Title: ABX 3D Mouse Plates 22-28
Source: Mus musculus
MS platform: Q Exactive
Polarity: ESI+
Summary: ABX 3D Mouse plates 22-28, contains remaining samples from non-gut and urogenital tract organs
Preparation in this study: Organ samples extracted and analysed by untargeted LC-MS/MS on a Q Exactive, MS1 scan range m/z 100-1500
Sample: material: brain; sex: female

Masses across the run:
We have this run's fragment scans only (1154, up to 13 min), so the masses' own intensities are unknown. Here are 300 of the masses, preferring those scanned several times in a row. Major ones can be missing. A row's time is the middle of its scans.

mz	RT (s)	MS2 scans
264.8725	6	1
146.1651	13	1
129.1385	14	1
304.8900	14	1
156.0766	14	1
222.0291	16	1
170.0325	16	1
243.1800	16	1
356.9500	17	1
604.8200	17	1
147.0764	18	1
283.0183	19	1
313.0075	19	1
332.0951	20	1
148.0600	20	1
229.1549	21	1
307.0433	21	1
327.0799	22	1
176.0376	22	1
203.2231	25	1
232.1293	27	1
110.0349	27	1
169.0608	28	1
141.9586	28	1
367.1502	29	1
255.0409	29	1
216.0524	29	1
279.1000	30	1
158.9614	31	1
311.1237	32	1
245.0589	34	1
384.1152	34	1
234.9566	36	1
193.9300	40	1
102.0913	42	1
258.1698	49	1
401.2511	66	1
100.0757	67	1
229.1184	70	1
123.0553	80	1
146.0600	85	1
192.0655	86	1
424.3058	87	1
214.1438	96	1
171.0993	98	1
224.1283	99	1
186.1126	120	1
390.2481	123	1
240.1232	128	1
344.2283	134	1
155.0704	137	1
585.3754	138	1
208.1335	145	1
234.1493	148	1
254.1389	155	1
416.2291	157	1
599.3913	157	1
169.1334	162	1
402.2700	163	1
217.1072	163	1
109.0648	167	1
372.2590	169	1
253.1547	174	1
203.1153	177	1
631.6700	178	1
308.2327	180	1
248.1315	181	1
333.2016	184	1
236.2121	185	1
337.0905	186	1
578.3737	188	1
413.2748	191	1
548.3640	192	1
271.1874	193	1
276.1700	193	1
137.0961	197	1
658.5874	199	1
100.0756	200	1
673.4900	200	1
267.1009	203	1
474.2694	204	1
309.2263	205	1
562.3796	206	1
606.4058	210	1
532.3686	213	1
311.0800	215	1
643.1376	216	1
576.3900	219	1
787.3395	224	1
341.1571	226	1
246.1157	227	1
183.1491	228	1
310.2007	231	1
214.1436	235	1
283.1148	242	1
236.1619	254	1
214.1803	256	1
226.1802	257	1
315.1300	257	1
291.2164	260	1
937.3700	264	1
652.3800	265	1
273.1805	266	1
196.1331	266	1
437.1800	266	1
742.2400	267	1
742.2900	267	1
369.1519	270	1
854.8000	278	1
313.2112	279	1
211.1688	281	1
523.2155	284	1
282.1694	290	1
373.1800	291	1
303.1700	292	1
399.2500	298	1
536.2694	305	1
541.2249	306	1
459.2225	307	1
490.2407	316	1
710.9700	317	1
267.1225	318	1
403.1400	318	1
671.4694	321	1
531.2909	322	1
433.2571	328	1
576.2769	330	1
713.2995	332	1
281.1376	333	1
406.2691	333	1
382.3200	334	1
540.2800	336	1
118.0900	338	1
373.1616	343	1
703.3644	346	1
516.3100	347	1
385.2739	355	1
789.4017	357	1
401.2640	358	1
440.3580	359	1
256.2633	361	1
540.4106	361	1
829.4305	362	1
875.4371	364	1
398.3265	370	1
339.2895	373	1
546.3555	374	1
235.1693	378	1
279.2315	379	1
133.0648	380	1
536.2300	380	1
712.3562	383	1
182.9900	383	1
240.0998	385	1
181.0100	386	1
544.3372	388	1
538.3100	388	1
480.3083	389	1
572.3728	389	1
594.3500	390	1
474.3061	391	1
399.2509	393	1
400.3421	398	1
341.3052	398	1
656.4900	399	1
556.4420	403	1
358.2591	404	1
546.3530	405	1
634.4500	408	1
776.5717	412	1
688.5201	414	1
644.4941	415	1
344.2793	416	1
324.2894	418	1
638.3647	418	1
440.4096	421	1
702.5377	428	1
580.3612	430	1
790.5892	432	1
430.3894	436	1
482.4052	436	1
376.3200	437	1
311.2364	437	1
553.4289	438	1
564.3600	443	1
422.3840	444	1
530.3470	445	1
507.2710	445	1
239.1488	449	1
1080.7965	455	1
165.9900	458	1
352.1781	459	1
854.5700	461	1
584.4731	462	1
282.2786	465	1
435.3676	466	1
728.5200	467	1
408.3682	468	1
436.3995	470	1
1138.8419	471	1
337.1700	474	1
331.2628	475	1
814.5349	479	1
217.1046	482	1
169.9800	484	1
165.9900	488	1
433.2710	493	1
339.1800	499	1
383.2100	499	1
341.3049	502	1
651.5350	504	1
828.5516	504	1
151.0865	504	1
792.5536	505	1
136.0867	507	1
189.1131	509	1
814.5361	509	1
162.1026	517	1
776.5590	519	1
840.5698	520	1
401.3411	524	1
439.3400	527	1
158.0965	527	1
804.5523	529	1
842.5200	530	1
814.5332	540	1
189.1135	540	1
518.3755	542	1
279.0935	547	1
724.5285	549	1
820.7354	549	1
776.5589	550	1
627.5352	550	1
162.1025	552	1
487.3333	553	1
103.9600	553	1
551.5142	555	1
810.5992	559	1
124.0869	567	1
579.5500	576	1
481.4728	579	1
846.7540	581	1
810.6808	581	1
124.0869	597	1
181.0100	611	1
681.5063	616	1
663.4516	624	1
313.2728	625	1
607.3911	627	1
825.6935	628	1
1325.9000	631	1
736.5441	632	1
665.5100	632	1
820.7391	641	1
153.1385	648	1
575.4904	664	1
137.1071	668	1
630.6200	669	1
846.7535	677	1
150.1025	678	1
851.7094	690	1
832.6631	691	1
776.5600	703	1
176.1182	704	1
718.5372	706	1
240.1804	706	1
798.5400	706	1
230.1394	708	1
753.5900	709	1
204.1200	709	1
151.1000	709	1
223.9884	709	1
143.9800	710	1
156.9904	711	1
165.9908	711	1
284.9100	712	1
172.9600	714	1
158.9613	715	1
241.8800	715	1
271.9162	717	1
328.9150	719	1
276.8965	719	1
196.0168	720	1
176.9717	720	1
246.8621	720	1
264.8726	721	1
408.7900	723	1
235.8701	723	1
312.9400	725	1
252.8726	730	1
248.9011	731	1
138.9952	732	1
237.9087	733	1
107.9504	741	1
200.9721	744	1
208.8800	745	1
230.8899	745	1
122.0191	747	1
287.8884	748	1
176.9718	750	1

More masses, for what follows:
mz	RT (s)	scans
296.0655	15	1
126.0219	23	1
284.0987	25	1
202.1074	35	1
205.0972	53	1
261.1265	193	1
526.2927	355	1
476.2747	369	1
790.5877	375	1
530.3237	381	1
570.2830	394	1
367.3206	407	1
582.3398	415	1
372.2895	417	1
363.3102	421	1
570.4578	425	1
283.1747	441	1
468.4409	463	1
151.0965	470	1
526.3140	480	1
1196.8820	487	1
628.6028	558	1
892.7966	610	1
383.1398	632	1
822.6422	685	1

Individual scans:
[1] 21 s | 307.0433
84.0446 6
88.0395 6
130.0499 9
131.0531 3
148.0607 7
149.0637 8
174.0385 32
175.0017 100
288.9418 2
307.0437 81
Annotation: [M+K]+ of C10H12N4O5, probably Inosine, O=c1nc[nH]c2c1ncn2C1OC(CO)C(O)C1O. This ion alone may not settle the call. Estimated probability 0.71.
Annotated peaks: 84.0446 C4H6NO+; 88.0395 C3H6NO2+; 130.0499 C5H8NO3+; 148.0607 C5H10NO4+; 174.0385 C4H6N4O4+•; 175.0017 C5H4KN4O+; 307.0437 C10H12KN4O5+ (precursor)

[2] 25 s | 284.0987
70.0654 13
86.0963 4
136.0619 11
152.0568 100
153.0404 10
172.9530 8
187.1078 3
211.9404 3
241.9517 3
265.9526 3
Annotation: Tentatively Guanosine, Nc1nc2c(ncn2C2OC(CO)C(O)C2O)c(=O)[nH]1 (C10H13N5O5, [M+H]+). Estimated probability 0.65. Class: Purine nucleosides.
Annotated peaks: 70.0654 C4H8N+; 136.0619 C5H6N5+; 152.0568 C5H6N5O+; 153.0404 C5H5N4O2+
Possible structures for C10H13N5O5 [M+H]+ (probability): 0.65 Guanosine, Nc1nc2c(ncn2C2OC(CO)C(O)C2O)c(=O)[nH]1; 0.35 none of these

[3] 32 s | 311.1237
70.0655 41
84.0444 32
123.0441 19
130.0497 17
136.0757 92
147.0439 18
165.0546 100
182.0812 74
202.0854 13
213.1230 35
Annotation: Neutral formula C14H18N2O6 ([M+H]+); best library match Glutamyltyrosine, SMILES NC(CCC(=O)NC(Cc1ccc(O)cc1)C(=O)O)C(=O)O. Belongs to Carboxylic acids and derivatives.
Annotated peaks: 84.0444 C4H6NO+; 123.0441 C7H7O2+; 130.0497 C5H8NO3+ (piece *C(=O)CCC(N)C(=O)O); 136.0757 C8H10NO+ tyrosine immonium; 147.0439 C9H7O2+; 165.0546 C9H9O3+ (piece *C(Cc1ccc(O)cc1)C(=O)O); 182.0812 C9H12NO3+ (piece *NC(Cc1ccc(O)cc1)C(=O)O); 202.0854 C12H12NO2+

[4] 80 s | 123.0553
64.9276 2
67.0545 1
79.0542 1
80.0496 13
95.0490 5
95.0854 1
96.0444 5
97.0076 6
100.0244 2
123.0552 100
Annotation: [M+H]+ of C6H6N2O, probably Nicotinamide, NC(=O)c1cccnc1. Estimated probability 0.88. Class: Pyridines and derivatives.
Annotated peaks: 67.0545 C5H7+ loss of CN2O; 80.0496 C5H6N+ loss of HNCO; 96.0444 C5H6NO+ loss of HCN; 123.0552 C6H7N2O+ (precursor)
Possible structures for C6H6N2O [M+H]+ (probability): 0.88 Nicotinamide, NC(=O)c1cccnc1; 0.12 none of these

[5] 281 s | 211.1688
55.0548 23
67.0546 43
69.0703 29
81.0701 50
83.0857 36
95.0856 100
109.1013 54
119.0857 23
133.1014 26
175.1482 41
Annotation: Likely the lipid FA 13:1;O (C13H24O3, [M+H-H2O]+). Estimated probability 0.74.
Annotated peaks: 55.0548 C4H7+; 67.0546 C5H7+; 69.0703 C5H9+; 81.0701 C6H9+; 83.0857 C6H11+; 95.0856 C7H11+; 109.1013 C8H13+; 133.1014 C10H13+; 175.1482 C13H19+ loss of 2 H2O

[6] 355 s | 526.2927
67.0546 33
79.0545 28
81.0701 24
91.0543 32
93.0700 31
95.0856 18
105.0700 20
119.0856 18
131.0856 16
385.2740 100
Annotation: Lipid: LPE 22:6 (C27H44NO7P, [M+H]+). Double-bond position and branching are not determined.
Annotated peaks: 67.0546 C5H7+; 79.0545 C6H7+; 81.0701 C6H9+; 91.0543 C7H7+; 93.0700 C7H9+; 95.0856 C7H11+; 105.0700 C8H9+; 119.0856 C9H11+; 131.0856 C10H11+; 385.2740 C25H37O3+

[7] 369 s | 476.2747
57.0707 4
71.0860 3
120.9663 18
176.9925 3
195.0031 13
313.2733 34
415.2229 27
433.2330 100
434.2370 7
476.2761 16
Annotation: [M+Na]+ of LPE 16:0, C21H44NO7P; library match, given at the level the spectrum supports. Belongs to lysophosphatidylethanolamine.
Annotated peaks: 176.9925 C3H7NaO5P+; 195.0031 C3H9NaO6P+; 313.2733 C19H37O3+; 415.2229 C19H37NaO6P+ loss of C2H7NO; 433.2330 C19H39NaO7P+ loss of C2H5N; 476.2761 C21H44NNaO7P+ (precursor)

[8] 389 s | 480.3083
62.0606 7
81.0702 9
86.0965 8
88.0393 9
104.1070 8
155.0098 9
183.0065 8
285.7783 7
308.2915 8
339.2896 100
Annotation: Lipid: LPE 18:1 (C23H46NO7P, [M+H]+).
Annotated peaks: 62.0606 C2H8NO+; 81.0702 C6H9+; 88.0393 C3H6NO2+; 155.0098 C3H8O5P+; 339.2896 C21H39O3+

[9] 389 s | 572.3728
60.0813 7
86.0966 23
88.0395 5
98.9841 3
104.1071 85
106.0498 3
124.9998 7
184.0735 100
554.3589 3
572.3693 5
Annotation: Level 3: LPC 22:4 | C30H54NO7P | [M+H]+.
Annotated peaks: 60.0813 C3H10N+; 86.0966 C5H12N+; 88.0395 C3H6NO2+; 104.1071 C5H14NO+; 124.9998 C2H6O4P+; 184.0735 C5H15NO4P+; 572.3693 C30H55NO7P+ (precursor)

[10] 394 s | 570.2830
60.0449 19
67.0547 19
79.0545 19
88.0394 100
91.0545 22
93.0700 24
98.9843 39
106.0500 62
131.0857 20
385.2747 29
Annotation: A weak lead: LPS 22:6, C28H44NO9P, [M+H]+. Estimated probability 0.58.
Annotated peaks: 60.0449 C2H6NO+; 67.0547 C5H7+; 79.0545 C6H7+; 88.0394 C3H6NO2+; 91.0545 C7H7+; 93.0700 C7H9+; 98.9843 H4O4P+; 106.0500 C3H8NO3+; 131.0857 C10H11+; 385.2747 C25H37O3+

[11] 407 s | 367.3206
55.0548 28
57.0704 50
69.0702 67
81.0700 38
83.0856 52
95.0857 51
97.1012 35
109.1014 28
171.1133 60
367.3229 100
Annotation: Likely the lipid MG 20:1 (C23H44O4, [M+H-H2O]+). Estimated probability 0.90.
Annotated peaks: 55.0548 C4H7+; 57.0704 C4H9+; 69.0702 C5H9+; 81.0700 C6H9+; 83.0856 C6H11+; 95.0857 C7H11+; 97.1012 C7H13+; 109.1014 C8H13+; 367.3229 C23H43O3+ (precursor)

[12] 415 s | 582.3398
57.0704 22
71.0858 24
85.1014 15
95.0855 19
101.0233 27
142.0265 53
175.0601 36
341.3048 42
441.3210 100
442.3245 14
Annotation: A weak lead: PE 22:1;O2, C27H52NO10P, [M+H]+. Estimated probability 0.89.
Annotated peaks: 57.0704 C4H9+; 71.0858 C5H11+; 85.1014 C6H13+; 95.0855 C7H11+; 101.0233 C4H5O3+; 142.0265 C2H9NO4P+; 175.0601 C7H11O5+; 341.3048 C21H41O3+; 441.3210 C25H45O6+

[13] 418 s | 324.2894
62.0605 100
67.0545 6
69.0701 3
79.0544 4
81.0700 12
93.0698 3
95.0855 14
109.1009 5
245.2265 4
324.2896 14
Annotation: [M+H]+ of NAE 18:2, C20H37NO2. Estimated probability 0.98.
Annotated peaks: 62.0605 C2H8NO+; 67.0545 C5H7+; 79.0544 C6H7+; 81.0700 C6H9+; 95.0855 C7H11+; 109.1009 C8H13+; 324.2896 C20H38NO2+ (precursor)

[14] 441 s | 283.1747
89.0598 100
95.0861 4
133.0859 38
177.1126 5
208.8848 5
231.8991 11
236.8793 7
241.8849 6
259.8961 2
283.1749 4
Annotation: Tentative: Hexaethylene glycol (C12H26O7, [M+H]+), OCCOCCOCCOCCOCCOCCO, or a close isomer. Compound class: Organooxygen compounds.
Annotated peaks: 89.0598 C4H9O2+; 133.0859 C6H13O3+; 177.1126 C8H17O4+; 283.1749 C12H27O7+ (precursor)

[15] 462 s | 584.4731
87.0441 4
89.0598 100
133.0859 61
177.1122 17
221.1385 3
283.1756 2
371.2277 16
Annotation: Tentatively CCCCCCCCCCCCCCOCCOCCOCCOCCOCCOCCOCCOCCO or a related isomer (C30H62O9, [M+NH4]+). Estimated probability 0.60. Class: Organooxygen compounds.
Annotated peaks: 89.0598 C4H9O2+; 133.0859 C6H13O3+; 177.1122 C8H17O4+; 371.2277 C16H35O9+

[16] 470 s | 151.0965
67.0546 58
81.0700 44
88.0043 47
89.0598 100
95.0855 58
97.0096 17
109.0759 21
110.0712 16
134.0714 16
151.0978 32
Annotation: [M+H]+ of C6H14O4, probably Triethylene glycol, OCCOCCOCCO.

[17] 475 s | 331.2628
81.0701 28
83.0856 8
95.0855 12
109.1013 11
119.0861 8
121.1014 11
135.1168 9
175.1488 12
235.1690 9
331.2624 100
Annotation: A weak lead: FA 22:4;O, C22H36O3, [M+H-H2O]+. Estimated probability 0.79.
Annotated peaks: 81.0701 C6H9+; 83.0856 C6H11+; 95.0855 C7H11+; 109.1013 C8H13+; 119.0861 C9H11+; 121.1014 C9H13+; 135.1168 C10H15+; 175.1488 C13H19+; 235.1690 C15H23O2+ loss of C7H12; 331.2624 C22H35O2+ (precursor)

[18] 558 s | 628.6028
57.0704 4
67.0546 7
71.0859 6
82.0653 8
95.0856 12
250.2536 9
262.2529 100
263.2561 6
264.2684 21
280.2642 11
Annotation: A weak lead: Cer 42:3;O2, C42H79NO3, [M+H-H2O]+. Estimated probability 0.60.
Annotated peaks: 67.0546 C5H7+; 71.0859 C5H11+; 82.0653 C5H8N+; 95.0856 C7H11+; 250.2536 C17H32N+; 262.2529 C18H32N+; 264.2684 C18H34N+; 280.2642 C18H34NO+

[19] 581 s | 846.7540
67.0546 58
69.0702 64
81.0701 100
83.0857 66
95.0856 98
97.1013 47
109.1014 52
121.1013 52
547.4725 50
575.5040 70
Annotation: Level 3: TG 50:3 | C53H96O6 | [M+NH4]+.
Annotated peaks: 67.0546 C5H7+; 69.0702 C5H9+; 81.0701 C6H9+; 83.0857 C6H11+; 95.0856 C7H11+; 97.1013 C7H13+; 109.1014 C8H13+; 121.1013 C9H13+; 547.4725 C35H63O4+; 575.5040 C37H67O4+

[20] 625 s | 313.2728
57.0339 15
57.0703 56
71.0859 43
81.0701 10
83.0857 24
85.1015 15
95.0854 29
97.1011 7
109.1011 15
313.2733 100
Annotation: Likely the lipid MG 16:0 (C19H38O4, [M+H-H2O]+). Estimated probability 0.83.
Annotated peaks: 57.0339 C3H5O+; 57.0703 C4H9+; 71.0859 C5H11+; 81.0701 C6H9+; 83.0857 C6H11+; 85.1015 C6H13+; 95.0854 C7H11+; 97.1011 C7H13+; 109.1011 C8H13+; 313.2733 C19H37O3+ (precursor)

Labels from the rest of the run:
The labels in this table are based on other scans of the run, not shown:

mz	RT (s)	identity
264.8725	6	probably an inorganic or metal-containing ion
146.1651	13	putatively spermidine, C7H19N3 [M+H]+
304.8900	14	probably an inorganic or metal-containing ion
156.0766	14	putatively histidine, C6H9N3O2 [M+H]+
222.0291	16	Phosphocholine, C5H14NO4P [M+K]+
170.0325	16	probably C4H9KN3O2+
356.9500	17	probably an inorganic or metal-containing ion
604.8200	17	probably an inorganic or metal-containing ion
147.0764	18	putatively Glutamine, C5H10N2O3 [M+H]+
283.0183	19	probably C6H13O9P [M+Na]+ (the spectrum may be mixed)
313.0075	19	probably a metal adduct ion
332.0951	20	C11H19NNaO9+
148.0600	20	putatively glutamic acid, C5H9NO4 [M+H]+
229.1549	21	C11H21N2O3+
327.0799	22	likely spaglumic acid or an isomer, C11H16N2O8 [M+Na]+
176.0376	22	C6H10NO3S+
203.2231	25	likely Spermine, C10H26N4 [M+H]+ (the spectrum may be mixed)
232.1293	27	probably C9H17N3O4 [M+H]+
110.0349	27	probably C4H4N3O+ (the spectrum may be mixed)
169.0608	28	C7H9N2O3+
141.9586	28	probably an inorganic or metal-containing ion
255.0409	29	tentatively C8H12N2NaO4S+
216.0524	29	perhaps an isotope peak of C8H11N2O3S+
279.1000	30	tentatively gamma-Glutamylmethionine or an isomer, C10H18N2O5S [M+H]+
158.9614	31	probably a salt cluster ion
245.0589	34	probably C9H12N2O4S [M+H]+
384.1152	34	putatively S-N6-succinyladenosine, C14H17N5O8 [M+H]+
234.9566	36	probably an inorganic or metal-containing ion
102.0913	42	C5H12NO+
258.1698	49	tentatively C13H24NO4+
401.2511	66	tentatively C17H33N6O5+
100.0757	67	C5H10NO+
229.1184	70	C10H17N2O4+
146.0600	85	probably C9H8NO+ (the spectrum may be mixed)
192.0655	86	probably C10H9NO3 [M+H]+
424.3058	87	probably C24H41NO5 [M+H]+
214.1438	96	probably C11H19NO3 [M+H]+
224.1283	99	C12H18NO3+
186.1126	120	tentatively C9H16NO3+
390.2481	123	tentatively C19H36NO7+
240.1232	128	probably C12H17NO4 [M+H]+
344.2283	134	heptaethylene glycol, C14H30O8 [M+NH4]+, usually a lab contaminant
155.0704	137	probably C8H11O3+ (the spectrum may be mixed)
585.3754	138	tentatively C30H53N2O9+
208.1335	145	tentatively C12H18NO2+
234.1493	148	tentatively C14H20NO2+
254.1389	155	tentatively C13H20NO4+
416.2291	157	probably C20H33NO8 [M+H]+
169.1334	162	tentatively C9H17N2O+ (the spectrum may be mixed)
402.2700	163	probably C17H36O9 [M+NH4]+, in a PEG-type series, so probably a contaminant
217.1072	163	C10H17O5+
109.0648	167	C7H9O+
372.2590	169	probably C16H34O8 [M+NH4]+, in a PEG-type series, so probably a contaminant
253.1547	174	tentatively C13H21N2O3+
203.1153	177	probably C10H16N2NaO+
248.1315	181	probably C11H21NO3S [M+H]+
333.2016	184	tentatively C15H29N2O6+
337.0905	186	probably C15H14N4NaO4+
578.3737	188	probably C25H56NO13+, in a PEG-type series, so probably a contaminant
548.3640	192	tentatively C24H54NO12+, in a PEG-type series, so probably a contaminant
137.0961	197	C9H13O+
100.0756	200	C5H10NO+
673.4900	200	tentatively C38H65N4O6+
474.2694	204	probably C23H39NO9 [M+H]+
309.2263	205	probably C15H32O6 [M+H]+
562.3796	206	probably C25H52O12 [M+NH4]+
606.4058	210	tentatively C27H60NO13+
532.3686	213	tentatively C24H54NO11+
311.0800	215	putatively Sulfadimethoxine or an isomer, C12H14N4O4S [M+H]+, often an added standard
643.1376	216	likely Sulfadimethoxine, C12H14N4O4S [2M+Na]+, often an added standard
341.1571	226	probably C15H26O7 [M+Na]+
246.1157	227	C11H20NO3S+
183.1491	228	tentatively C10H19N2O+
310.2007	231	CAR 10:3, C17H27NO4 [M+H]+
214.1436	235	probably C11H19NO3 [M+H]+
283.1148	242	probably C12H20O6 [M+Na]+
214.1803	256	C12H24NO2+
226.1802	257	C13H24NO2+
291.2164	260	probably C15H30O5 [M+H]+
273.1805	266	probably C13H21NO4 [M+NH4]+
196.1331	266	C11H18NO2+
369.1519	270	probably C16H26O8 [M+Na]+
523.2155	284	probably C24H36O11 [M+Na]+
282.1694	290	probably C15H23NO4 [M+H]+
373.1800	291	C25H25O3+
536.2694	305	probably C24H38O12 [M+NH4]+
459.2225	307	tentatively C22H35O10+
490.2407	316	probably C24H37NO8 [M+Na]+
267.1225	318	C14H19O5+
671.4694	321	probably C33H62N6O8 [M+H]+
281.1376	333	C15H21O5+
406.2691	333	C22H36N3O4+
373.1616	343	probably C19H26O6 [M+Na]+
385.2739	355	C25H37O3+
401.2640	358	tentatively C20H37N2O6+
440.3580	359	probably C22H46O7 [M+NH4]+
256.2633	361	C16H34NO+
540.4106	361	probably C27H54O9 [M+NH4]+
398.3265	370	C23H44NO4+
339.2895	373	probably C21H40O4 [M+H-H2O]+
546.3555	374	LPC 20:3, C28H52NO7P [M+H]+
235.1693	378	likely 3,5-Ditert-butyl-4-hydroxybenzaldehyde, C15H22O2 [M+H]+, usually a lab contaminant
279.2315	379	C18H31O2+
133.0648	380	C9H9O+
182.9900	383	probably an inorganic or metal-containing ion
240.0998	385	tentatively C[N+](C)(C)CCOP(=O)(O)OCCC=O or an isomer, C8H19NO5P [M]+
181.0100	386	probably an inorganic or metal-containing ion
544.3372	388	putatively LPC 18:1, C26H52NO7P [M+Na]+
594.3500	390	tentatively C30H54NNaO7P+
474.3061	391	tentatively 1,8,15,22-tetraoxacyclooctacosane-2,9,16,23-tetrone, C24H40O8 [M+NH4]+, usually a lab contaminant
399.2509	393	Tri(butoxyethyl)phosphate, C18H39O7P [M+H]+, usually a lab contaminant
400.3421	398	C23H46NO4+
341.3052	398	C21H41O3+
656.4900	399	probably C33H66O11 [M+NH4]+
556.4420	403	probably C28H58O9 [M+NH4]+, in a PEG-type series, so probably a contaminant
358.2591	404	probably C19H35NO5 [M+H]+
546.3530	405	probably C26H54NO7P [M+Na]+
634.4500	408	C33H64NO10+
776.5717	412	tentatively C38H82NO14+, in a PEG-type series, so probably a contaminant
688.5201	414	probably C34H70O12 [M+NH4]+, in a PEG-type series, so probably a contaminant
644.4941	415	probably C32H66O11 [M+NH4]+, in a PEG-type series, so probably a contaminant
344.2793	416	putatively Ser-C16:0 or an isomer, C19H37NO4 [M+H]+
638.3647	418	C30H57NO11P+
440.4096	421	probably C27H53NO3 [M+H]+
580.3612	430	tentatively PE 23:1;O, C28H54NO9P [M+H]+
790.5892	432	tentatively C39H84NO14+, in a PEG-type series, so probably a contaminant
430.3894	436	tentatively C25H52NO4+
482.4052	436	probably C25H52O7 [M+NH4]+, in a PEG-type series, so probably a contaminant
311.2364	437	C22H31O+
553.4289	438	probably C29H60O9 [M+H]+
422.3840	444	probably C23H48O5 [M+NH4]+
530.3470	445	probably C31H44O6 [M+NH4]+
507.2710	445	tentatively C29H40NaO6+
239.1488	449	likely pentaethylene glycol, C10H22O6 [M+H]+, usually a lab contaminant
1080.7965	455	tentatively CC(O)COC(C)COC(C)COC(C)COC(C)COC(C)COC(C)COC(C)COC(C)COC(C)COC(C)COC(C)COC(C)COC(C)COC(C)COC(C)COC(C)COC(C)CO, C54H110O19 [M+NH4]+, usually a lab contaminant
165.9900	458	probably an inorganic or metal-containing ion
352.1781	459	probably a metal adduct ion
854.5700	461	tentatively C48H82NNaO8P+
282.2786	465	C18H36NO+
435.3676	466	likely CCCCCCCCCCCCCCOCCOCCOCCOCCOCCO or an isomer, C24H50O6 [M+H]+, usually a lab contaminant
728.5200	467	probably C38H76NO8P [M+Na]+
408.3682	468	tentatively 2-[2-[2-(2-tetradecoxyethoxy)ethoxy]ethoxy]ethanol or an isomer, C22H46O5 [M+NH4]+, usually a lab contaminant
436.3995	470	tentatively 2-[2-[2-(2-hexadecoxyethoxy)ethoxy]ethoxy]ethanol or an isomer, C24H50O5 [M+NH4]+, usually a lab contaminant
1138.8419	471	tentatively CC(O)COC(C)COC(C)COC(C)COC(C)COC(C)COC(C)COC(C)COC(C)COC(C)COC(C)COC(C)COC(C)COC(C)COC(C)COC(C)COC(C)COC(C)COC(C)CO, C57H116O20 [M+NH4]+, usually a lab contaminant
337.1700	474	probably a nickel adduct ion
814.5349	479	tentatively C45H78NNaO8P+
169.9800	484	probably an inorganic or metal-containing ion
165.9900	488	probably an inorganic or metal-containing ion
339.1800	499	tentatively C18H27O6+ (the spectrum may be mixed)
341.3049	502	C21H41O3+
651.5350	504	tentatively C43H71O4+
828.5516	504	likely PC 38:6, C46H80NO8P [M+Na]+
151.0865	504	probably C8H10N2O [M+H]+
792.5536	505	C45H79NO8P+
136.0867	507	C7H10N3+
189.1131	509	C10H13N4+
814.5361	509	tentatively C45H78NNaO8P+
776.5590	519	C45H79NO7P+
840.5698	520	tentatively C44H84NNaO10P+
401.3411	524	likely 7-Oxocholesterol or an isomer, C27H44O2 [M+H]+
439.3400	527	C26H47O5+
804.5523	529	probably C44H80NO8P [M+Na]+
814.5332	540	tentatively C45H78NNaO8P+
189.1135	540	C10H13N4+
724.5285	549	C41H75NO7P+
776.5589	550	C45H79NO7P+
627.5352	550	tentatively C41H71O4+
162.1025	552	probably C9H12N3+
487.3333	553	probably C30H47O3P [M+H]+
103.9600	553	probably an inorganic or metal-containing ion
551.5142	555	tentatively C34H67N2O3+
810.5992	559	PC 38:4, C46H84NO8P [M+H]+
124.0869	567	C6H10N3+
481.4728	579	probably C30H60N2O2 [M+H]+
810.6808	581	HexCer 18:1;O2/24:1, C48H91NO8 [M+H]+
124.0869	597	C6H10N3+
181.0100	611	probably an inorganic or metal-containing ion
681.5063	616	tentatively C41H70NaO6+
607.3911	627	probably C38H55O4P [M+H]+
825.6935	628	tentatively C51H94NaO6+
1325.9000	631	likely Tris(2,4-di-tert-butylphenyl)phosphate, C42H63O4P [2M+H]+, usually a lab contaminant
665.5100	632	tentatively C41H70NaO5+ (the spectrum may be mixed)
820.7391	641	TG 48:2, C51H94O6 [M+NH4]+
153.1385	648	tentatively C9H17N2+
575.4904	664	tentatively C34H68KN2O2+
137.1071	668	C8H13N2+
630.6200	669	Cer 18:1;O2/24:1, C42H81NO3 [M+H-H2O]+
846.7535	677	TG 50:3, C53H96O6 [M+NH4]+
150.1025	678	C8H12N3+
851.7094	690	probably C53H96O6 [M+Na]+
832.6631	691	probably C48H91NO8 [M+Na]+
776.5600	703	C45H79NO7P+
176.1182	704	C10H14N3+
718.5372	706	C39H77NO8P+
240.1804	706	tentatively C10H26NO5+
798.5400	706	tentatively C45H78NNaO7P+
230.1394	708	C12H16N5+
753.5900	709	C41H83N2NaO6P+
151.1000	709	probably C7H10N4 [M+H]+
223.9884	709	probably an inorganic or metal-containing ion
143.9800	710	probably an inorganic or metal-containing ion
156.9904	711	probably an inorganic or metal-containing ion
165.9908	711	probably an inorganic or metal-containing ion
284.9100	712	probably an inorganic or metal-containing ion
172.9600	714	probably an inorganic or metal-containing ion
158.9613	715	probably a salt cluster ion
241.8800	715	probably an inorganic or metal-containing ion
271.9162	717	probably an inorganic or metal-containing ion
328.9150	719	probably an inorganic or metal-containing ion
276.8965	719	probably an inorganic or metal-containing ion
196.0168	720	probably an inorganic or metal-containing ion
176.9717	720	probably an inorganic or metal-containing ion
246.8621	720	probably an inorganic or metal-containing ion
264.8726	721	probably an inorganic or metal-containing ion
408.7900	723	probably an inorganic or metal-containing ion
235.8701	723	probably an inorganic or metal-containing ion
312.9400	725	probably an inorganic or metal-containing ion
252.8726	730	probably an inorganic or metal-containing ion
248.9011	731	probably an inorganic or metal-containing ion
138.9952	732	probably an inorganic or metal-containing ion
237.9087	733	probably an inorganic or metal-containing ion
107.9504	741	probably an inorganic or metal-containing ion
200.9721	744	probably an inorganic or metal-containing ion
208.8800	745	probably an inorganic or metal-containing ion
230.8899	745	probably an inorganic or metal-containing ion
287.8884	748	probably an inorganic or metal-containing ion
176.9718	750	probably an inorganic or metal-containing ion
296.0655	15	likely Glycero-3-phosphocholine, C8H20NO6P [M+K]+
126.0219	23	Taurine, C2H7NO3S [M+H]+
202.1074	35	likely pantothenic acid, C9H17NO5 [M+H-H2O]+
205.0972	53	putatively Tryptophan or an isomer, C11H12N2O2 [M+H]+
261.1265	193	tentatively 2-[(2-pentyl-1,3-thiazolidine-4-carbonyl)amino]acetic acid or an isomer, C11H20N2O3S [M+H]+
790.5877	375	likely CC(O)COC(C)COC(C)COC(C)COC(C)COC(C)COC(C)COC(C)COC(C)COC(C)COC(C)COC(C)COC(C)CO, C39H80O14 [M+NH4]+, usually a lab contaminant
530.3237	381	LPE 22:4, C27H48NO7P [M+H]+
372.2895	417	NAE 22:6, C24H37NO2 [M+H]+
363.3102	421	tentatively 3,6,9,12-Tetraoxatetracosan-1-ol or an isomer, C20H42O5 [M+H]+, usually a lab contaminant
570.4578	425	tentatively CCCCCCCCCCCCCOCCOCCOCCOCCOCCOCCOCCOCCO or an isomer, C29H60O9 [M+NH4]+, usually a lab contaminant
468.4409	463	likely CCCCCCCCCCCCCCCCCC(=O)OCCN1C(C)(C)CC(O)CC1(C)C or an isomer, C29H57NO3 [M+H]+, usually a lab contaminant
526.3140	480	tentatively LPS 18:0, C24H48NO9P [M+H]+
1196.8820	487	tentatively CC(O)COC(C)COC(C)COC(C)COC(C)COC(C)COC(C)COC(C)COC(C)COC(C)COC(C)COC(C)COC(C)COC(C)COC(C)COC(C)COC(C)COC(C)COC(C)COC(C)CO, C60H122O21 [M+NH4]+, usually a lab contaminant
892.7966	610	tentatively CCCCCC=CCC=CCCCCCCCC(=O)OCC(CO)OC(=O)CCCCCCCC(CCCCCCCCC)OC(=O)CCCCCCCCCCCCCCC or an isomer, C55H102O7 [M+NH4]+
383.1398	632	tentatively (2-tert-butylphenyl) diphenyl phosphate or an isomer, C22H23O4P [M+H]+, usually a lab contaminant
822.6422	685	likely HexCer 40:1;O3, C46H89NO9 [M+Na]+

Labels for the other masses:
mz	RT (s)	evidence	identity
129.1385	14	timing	probably [M+H-NH3]+ of the molecule that gives 146.1651 (putatively spermidine)
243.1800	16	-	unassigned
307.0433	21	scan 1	likely Inosine, C10H12N4O5 [M+K]+
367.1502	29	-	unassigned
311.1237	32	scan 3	putatively Glutamyltyrosine, C14H18N2O6 [M+H]+
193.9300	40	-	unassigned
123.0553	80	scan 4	likely Nicotinamide, C6H6N2O [M+H]+
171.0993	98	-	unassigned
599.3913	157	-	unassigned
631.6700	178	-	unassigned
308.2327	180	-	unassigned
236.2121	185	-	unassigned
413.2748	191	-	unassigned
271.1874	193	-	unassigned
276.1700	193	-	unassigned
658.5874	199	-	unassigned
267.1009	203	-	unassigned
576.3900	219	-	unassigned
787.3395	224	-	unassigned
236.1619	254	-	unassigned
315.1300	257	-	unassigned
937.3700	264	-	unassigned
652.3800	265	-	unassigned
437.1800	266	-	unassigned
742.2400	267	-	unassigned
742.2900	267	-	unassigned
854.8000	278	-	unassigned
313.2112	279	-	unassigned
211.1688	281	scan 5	likely FA 13:1;O, C13H24O3 [M+H-H2O]+
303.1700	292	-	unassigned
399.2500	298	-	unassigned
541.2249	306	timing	probably [M+Na]+ of the molecule that gives 536.2694 (C24H38O12)
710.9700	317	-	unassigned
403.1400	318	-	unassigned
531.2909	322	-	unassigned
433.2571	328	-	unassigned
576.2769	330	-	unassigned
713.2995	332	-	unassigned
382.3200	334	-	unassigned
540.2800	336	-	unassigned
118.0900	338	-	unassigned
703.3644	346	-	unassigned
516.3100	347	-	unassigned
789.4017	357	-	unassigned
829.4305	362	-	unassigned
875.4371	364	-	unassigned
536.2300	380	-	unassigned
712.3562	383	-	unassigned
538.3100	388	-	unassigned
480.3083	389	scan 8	LPE 18:1, C23H46NO7P [M+H]+
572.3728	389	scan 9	LPC 22:4, C30H54NO7P [M+H]+
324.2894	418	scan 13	NAE 18:2, C20H37NO2 [M+H]+
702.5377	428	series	likely an ethoxylated polymer, one of a series 44.026 Da apart in neutral mass
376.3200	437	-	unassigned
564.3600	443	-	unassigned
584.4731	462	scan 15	tentatively CCCCCCCCCCCCCCOCCOCCOCCOCCOCCOCCOCCOCCO or an isomer, C30H62O9 [M+NH4]+, usually a lab contaminant
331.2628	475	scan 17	tentatively FA 22:4;O, C22H36O3 [M+H-H2O]+
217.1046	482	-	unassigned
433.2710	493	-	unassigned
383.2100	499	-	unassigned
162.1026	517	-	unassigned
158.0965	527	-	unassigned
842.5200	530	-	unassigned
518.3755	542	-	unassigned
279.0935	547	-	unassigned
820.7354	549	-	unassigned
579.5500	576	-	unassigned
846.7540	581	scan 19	TG 50:3, C53H96O6 [M+NH4]+
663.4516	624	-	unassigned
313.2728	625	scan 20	likely MG 16:0, C19H38O4 [M+H-H2O]+
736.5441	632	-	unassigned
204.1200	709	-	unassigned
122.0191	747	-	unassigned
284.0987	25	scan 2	tentatively Guanosine, C10H13N5O5 [M+H]+
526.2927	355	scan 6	LPE 22:6, C27H44NO7P [M+H]+
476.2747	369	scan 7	putatively LPE 16:0, C21H44NO7P [M+Na]+
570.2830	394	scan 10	tentatively LPS 22:6, C28H44NO9P [M+H]+
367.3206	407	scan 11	likely MG 20:1, C23H44O4 [M+H-H2O]+
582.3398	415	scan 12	tentatively PE 22:1;O2, C27H52NO10P [M+H]+
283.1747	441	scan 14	tentatively Hexaethylene glycol or an isomer, C12H26O7 [M+H]+, usually a lab contaminant
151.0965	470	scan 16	likely Triethylene glycol, C6H14O4 [M+H]+, usually a lab contaminant
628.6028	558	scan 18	tentatively Cer 42:3;O2, C42H79NO3 [M+H-H2O]+

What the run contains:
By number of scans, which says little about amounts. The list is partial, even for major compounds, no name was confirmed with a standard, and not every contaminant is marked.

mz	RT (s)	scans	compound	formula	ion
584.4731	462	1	tentatively CCCCCCCCCCCCCCOCCOCCOCCOCCOCCOCCOCCOCCO or an isomer, usually a lab contaminant	C30H62O9	[M+NH4]+
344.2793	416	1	putatively Ser-C16:0 or an isomer	C19H37NO4	[M+H]+
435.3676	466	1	likely CCCCCCCCCCCCCCOCCOCCOCCOCCOCCO or an isomer, usually a lab contaminant	C24H50O6	[M+H]+
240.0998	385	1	tentatively C[N+](C)(C)CCOP(=O)(O)OCCC=O or an isomer	C8H19NO5P	[M]+
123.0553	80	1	likely Nicotinamide	C6H6N2O	[M+H]+
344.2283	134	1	heptaethylene glycol, usually a lab contaminant	C14H30O8	[M+NH4]+
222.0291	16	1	Phosphocholine	C5H14NO4P	[M+K]+
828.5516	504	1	likely PC 38:6	C46H80NO8P	[M+Na]+
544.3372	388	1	putatively LPC 18:1	C26H52NO7P	[M+Na]+
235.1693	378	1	likely 3,5-Ditert-butyl-4-hydroxybenzaldehyde, usually a lab contaminant	C15H22O2	[M+H]+
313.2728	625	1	likely MG 16:0	C19H38O4	[M+H-H2O]+
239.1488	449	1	likely pentaethylene glycol, usually a lab contaminant	C10H22O6	[M+H]+
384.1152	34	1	putatively S-N6-succinyladenosine	C14H17N5O8	[M+H]+
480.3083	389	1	LPE 18:1	C23H46NO7P	[M+H]+
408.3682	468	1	tentatively 2-[2-[2-(2-tetradecoxyethoxy)ethoxy]ethoxy]ethanol or an isomer, usually a lab contaminant	C22H46O5	[M+NH4]+
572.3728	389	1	LPC 22:4	C30H54NO7P	[M+H]+
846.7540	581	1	TG 50:3	C53H96O6	[M+NH4]+
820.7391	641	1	TG 48:2	C51H94O6	[M+NH4]+
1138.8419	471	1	tentatively CC(O)COC(C)COC(C)COC(C)COC(C)COC(C)COC(C)COC(C)COC(C)COC(C)COC(C)COC(C)COC(C)COC(C)COC(C)COC(C)COC(C)COC(C)COC(C)CO, usually a lab contaminant	C57H116O20	[M+NH4]+
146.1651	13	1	putatively spermidine	C7H19N3	[M+H]+
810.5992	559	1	PC 38:4	C46H84NO8P	[M+H]+
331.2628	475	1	tentatively FA 22:4;O	C22H36O3	[M+H-H2O]+
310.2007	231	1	CAR 10:3	C17H27NO4	[M+H]+
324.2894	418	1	NAE 18:2	C20H37NO2	[M+H]+
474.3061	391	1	tentatively 1,8,15,22-tetraoxacyclooctacosane-2,9,16,23-tetrone, usually a lab contaminant	C24H40O8	[M+NH4]+
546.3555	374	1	LPC 20:3	C28H52NO7P	[M+H]+
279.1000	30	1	tentatively gamma-Glutamylmethionine or an isomer	C10H18N2O5S	[M+H]+
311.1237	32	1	putatively Glutamyltyrosine	C14H18N2O6	[M+H]+
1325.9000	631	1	likely Tris(2,4-di-tert-butylphenyl)phosphate, usually a lab contaminant	C42H63O4P	[2M+H]+
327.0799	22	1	likely spaglumic acid or an isomer	C11H16N2O8	[M+Na]+
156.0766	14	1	putatively histidine	C6H9N3O2	[M+H]+
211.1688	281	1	likely FA 13:1;O	C13H24O3	[M+H-H2O]+
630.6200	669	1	Cer 18:1;O2/24:1	C42H81NO3	[M+H-H2O]+
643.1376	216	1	likely Sulfadimethoxine, often an added standard	C12H14N4O4S	[2M+Na]+
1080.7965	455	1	tentatively CC(O)COC(C)COC(C)COC(C)COC(C)COC(C)COC(C)COC(C)COC(C)COC(C)COC(C)COC(C)COC(C)COC(C)COC(C)COC(C)COC(C)COC(C)CO, usually a lab contaminant	C54H110O19	[M+NH4]+
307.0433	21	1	likely Inosine	C10H12N4O5	[M+K]+
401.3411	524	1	likely 7-Oxocholesterol or an isomer	C27H44O2	[M+H]+
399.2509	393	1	Tri(butoxyethyl)phosphate, usually a lab contaminant	C18H39O7P	[M+H]+
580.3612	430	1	tentatively PE 23:1;O	C28H54NO9P	[M+H]+
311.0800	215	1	putatively Sulfadimethoxine or an isomer, often an added standard	C12H14N4O4S	[M+H]+
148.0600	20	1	putatively glutamic acid	C5H9NO4	[M+H]+
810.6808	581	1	HexCer 18:1;O2/24:1	C48H91NO8	[M+H]+
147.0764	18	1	putatively Glutamine	C5H10N2O3	[M+H]+
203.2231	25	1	likely Spermine (the spectrum may be mixed)	C10H26N4	[M+H]+
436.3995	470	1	tentatively 2-[2-[2-(2-hexadecoxyethoxy)ethoxy]ethoxy]ethanol or an isomer, usually a lab contaminant	C24H50O5	[M+NH4]+
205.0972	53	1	putatively Tryptophan or an isomer	C11H12N2O2	[M+H]+
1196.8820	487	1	tentatively CC(O)COC(C)COC(C)COC(C)COC(C)COC(C)COC(C)COC(C)COC(C)COC(C)COC(C)COC(C)COC(C)COC(C)COC(C)COC(C)COC(C)COC(C)COC(C)COC(C)CO, usually a lab contaminant	C60H122O21	[M+NH4]+
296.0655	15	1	likely Glycero-3-phosphocholine	C8H20NO6P	[M+K]+
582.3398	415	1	tentatively PE 22:1;O2	C27H52NO10P	[M+H]+
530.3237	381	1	LPE 22:4	C27H48NO7P	[M+H]+
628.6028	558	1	tentatively Cer 42:3;O2	C42H79NO3	[M+H-H2O]+
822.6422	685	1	likely HexCer 40:1;O3	C46H89NO9	[M+Na]+
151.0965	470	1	likely Triethylene glycol, usually a lab contaminant	C6H14O4	[M+H]+
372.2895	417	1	NAE 22:6	C24H37NO2	[M+H]+
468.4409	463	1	likely CCCCCCCCCCCCCCCCCC(=O)OCCN1C(C)(C)CC(O)CC1(C)C or an isomer, usually a lab contaminant	C29H57NO3	[M+H]+
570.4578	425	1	tentatively CCCCCCCCCCCCCOCCOCCOCCOCCOCCOCCOCCOCCO or an isomer, usually a lab contaminant	C29H60O9	[M+NH4]+
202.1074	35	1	likely pantothenic acid	C9H17NO5	[M+H-H2O]+
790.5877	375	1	likely CC(O)COC(C)COC(C)COC(C)COC(C)COC(C)COC(C)COC(C)COC(C)COC(C)COC(C)COC(C)COC(C)CO, usually a lab contaminant	C39H80O14	[M+NH4]+
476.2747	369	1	putatively LPE 16:0	C21H44NO7P	[M+Na]+
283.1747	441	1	tentatively Hexaethylene glycol or an isomer, usually a lab contaminant	C12H26O7	[M+H]+
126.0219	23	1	Taurine	C2H7NO3S	[M+H]+
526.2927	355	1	LPE 22:6	C27H44NO7P	[M+H]+
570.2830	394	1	tentatively LPS 22:6	C28H44NO9P	[M+H]+
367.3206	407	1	likely MG 20:1	C23H44O4	[M+H-H2O]+
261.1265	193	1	tentatively 2-[(2-pentyl-1,3-thiazolidine-4-carbonyl)amino]acetic acid or an isomer	C11H20N2O3S	[M+H]+
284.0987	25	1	tentatively Guanosine	C10H13N5O5	[M+H]+
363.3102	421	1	tentatively 3,6,9,12-Tetraoxatetracosan-1-ol or an isomer, usually a lab contaminant	C20H42O5	[M+H]+
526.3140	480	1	tentatively LPS 18:0	C24H48NO9P	[M+H]+
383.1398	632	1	tentatively (2-tert-butylphenyl) diphenyl phosphate or an isomer, usually a lab contaminant	C22H23O4P	[M+H]+
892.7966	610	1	tentatively CCCCCC=CCC=CCCCCCCCC(=O)OCC(CO)OC(=O)CCCCCCCC(CCCCCCCCC)OC(=O)CCCCCCCCCCCCCCC or an isomer	C55H102O7	[M+NH4]+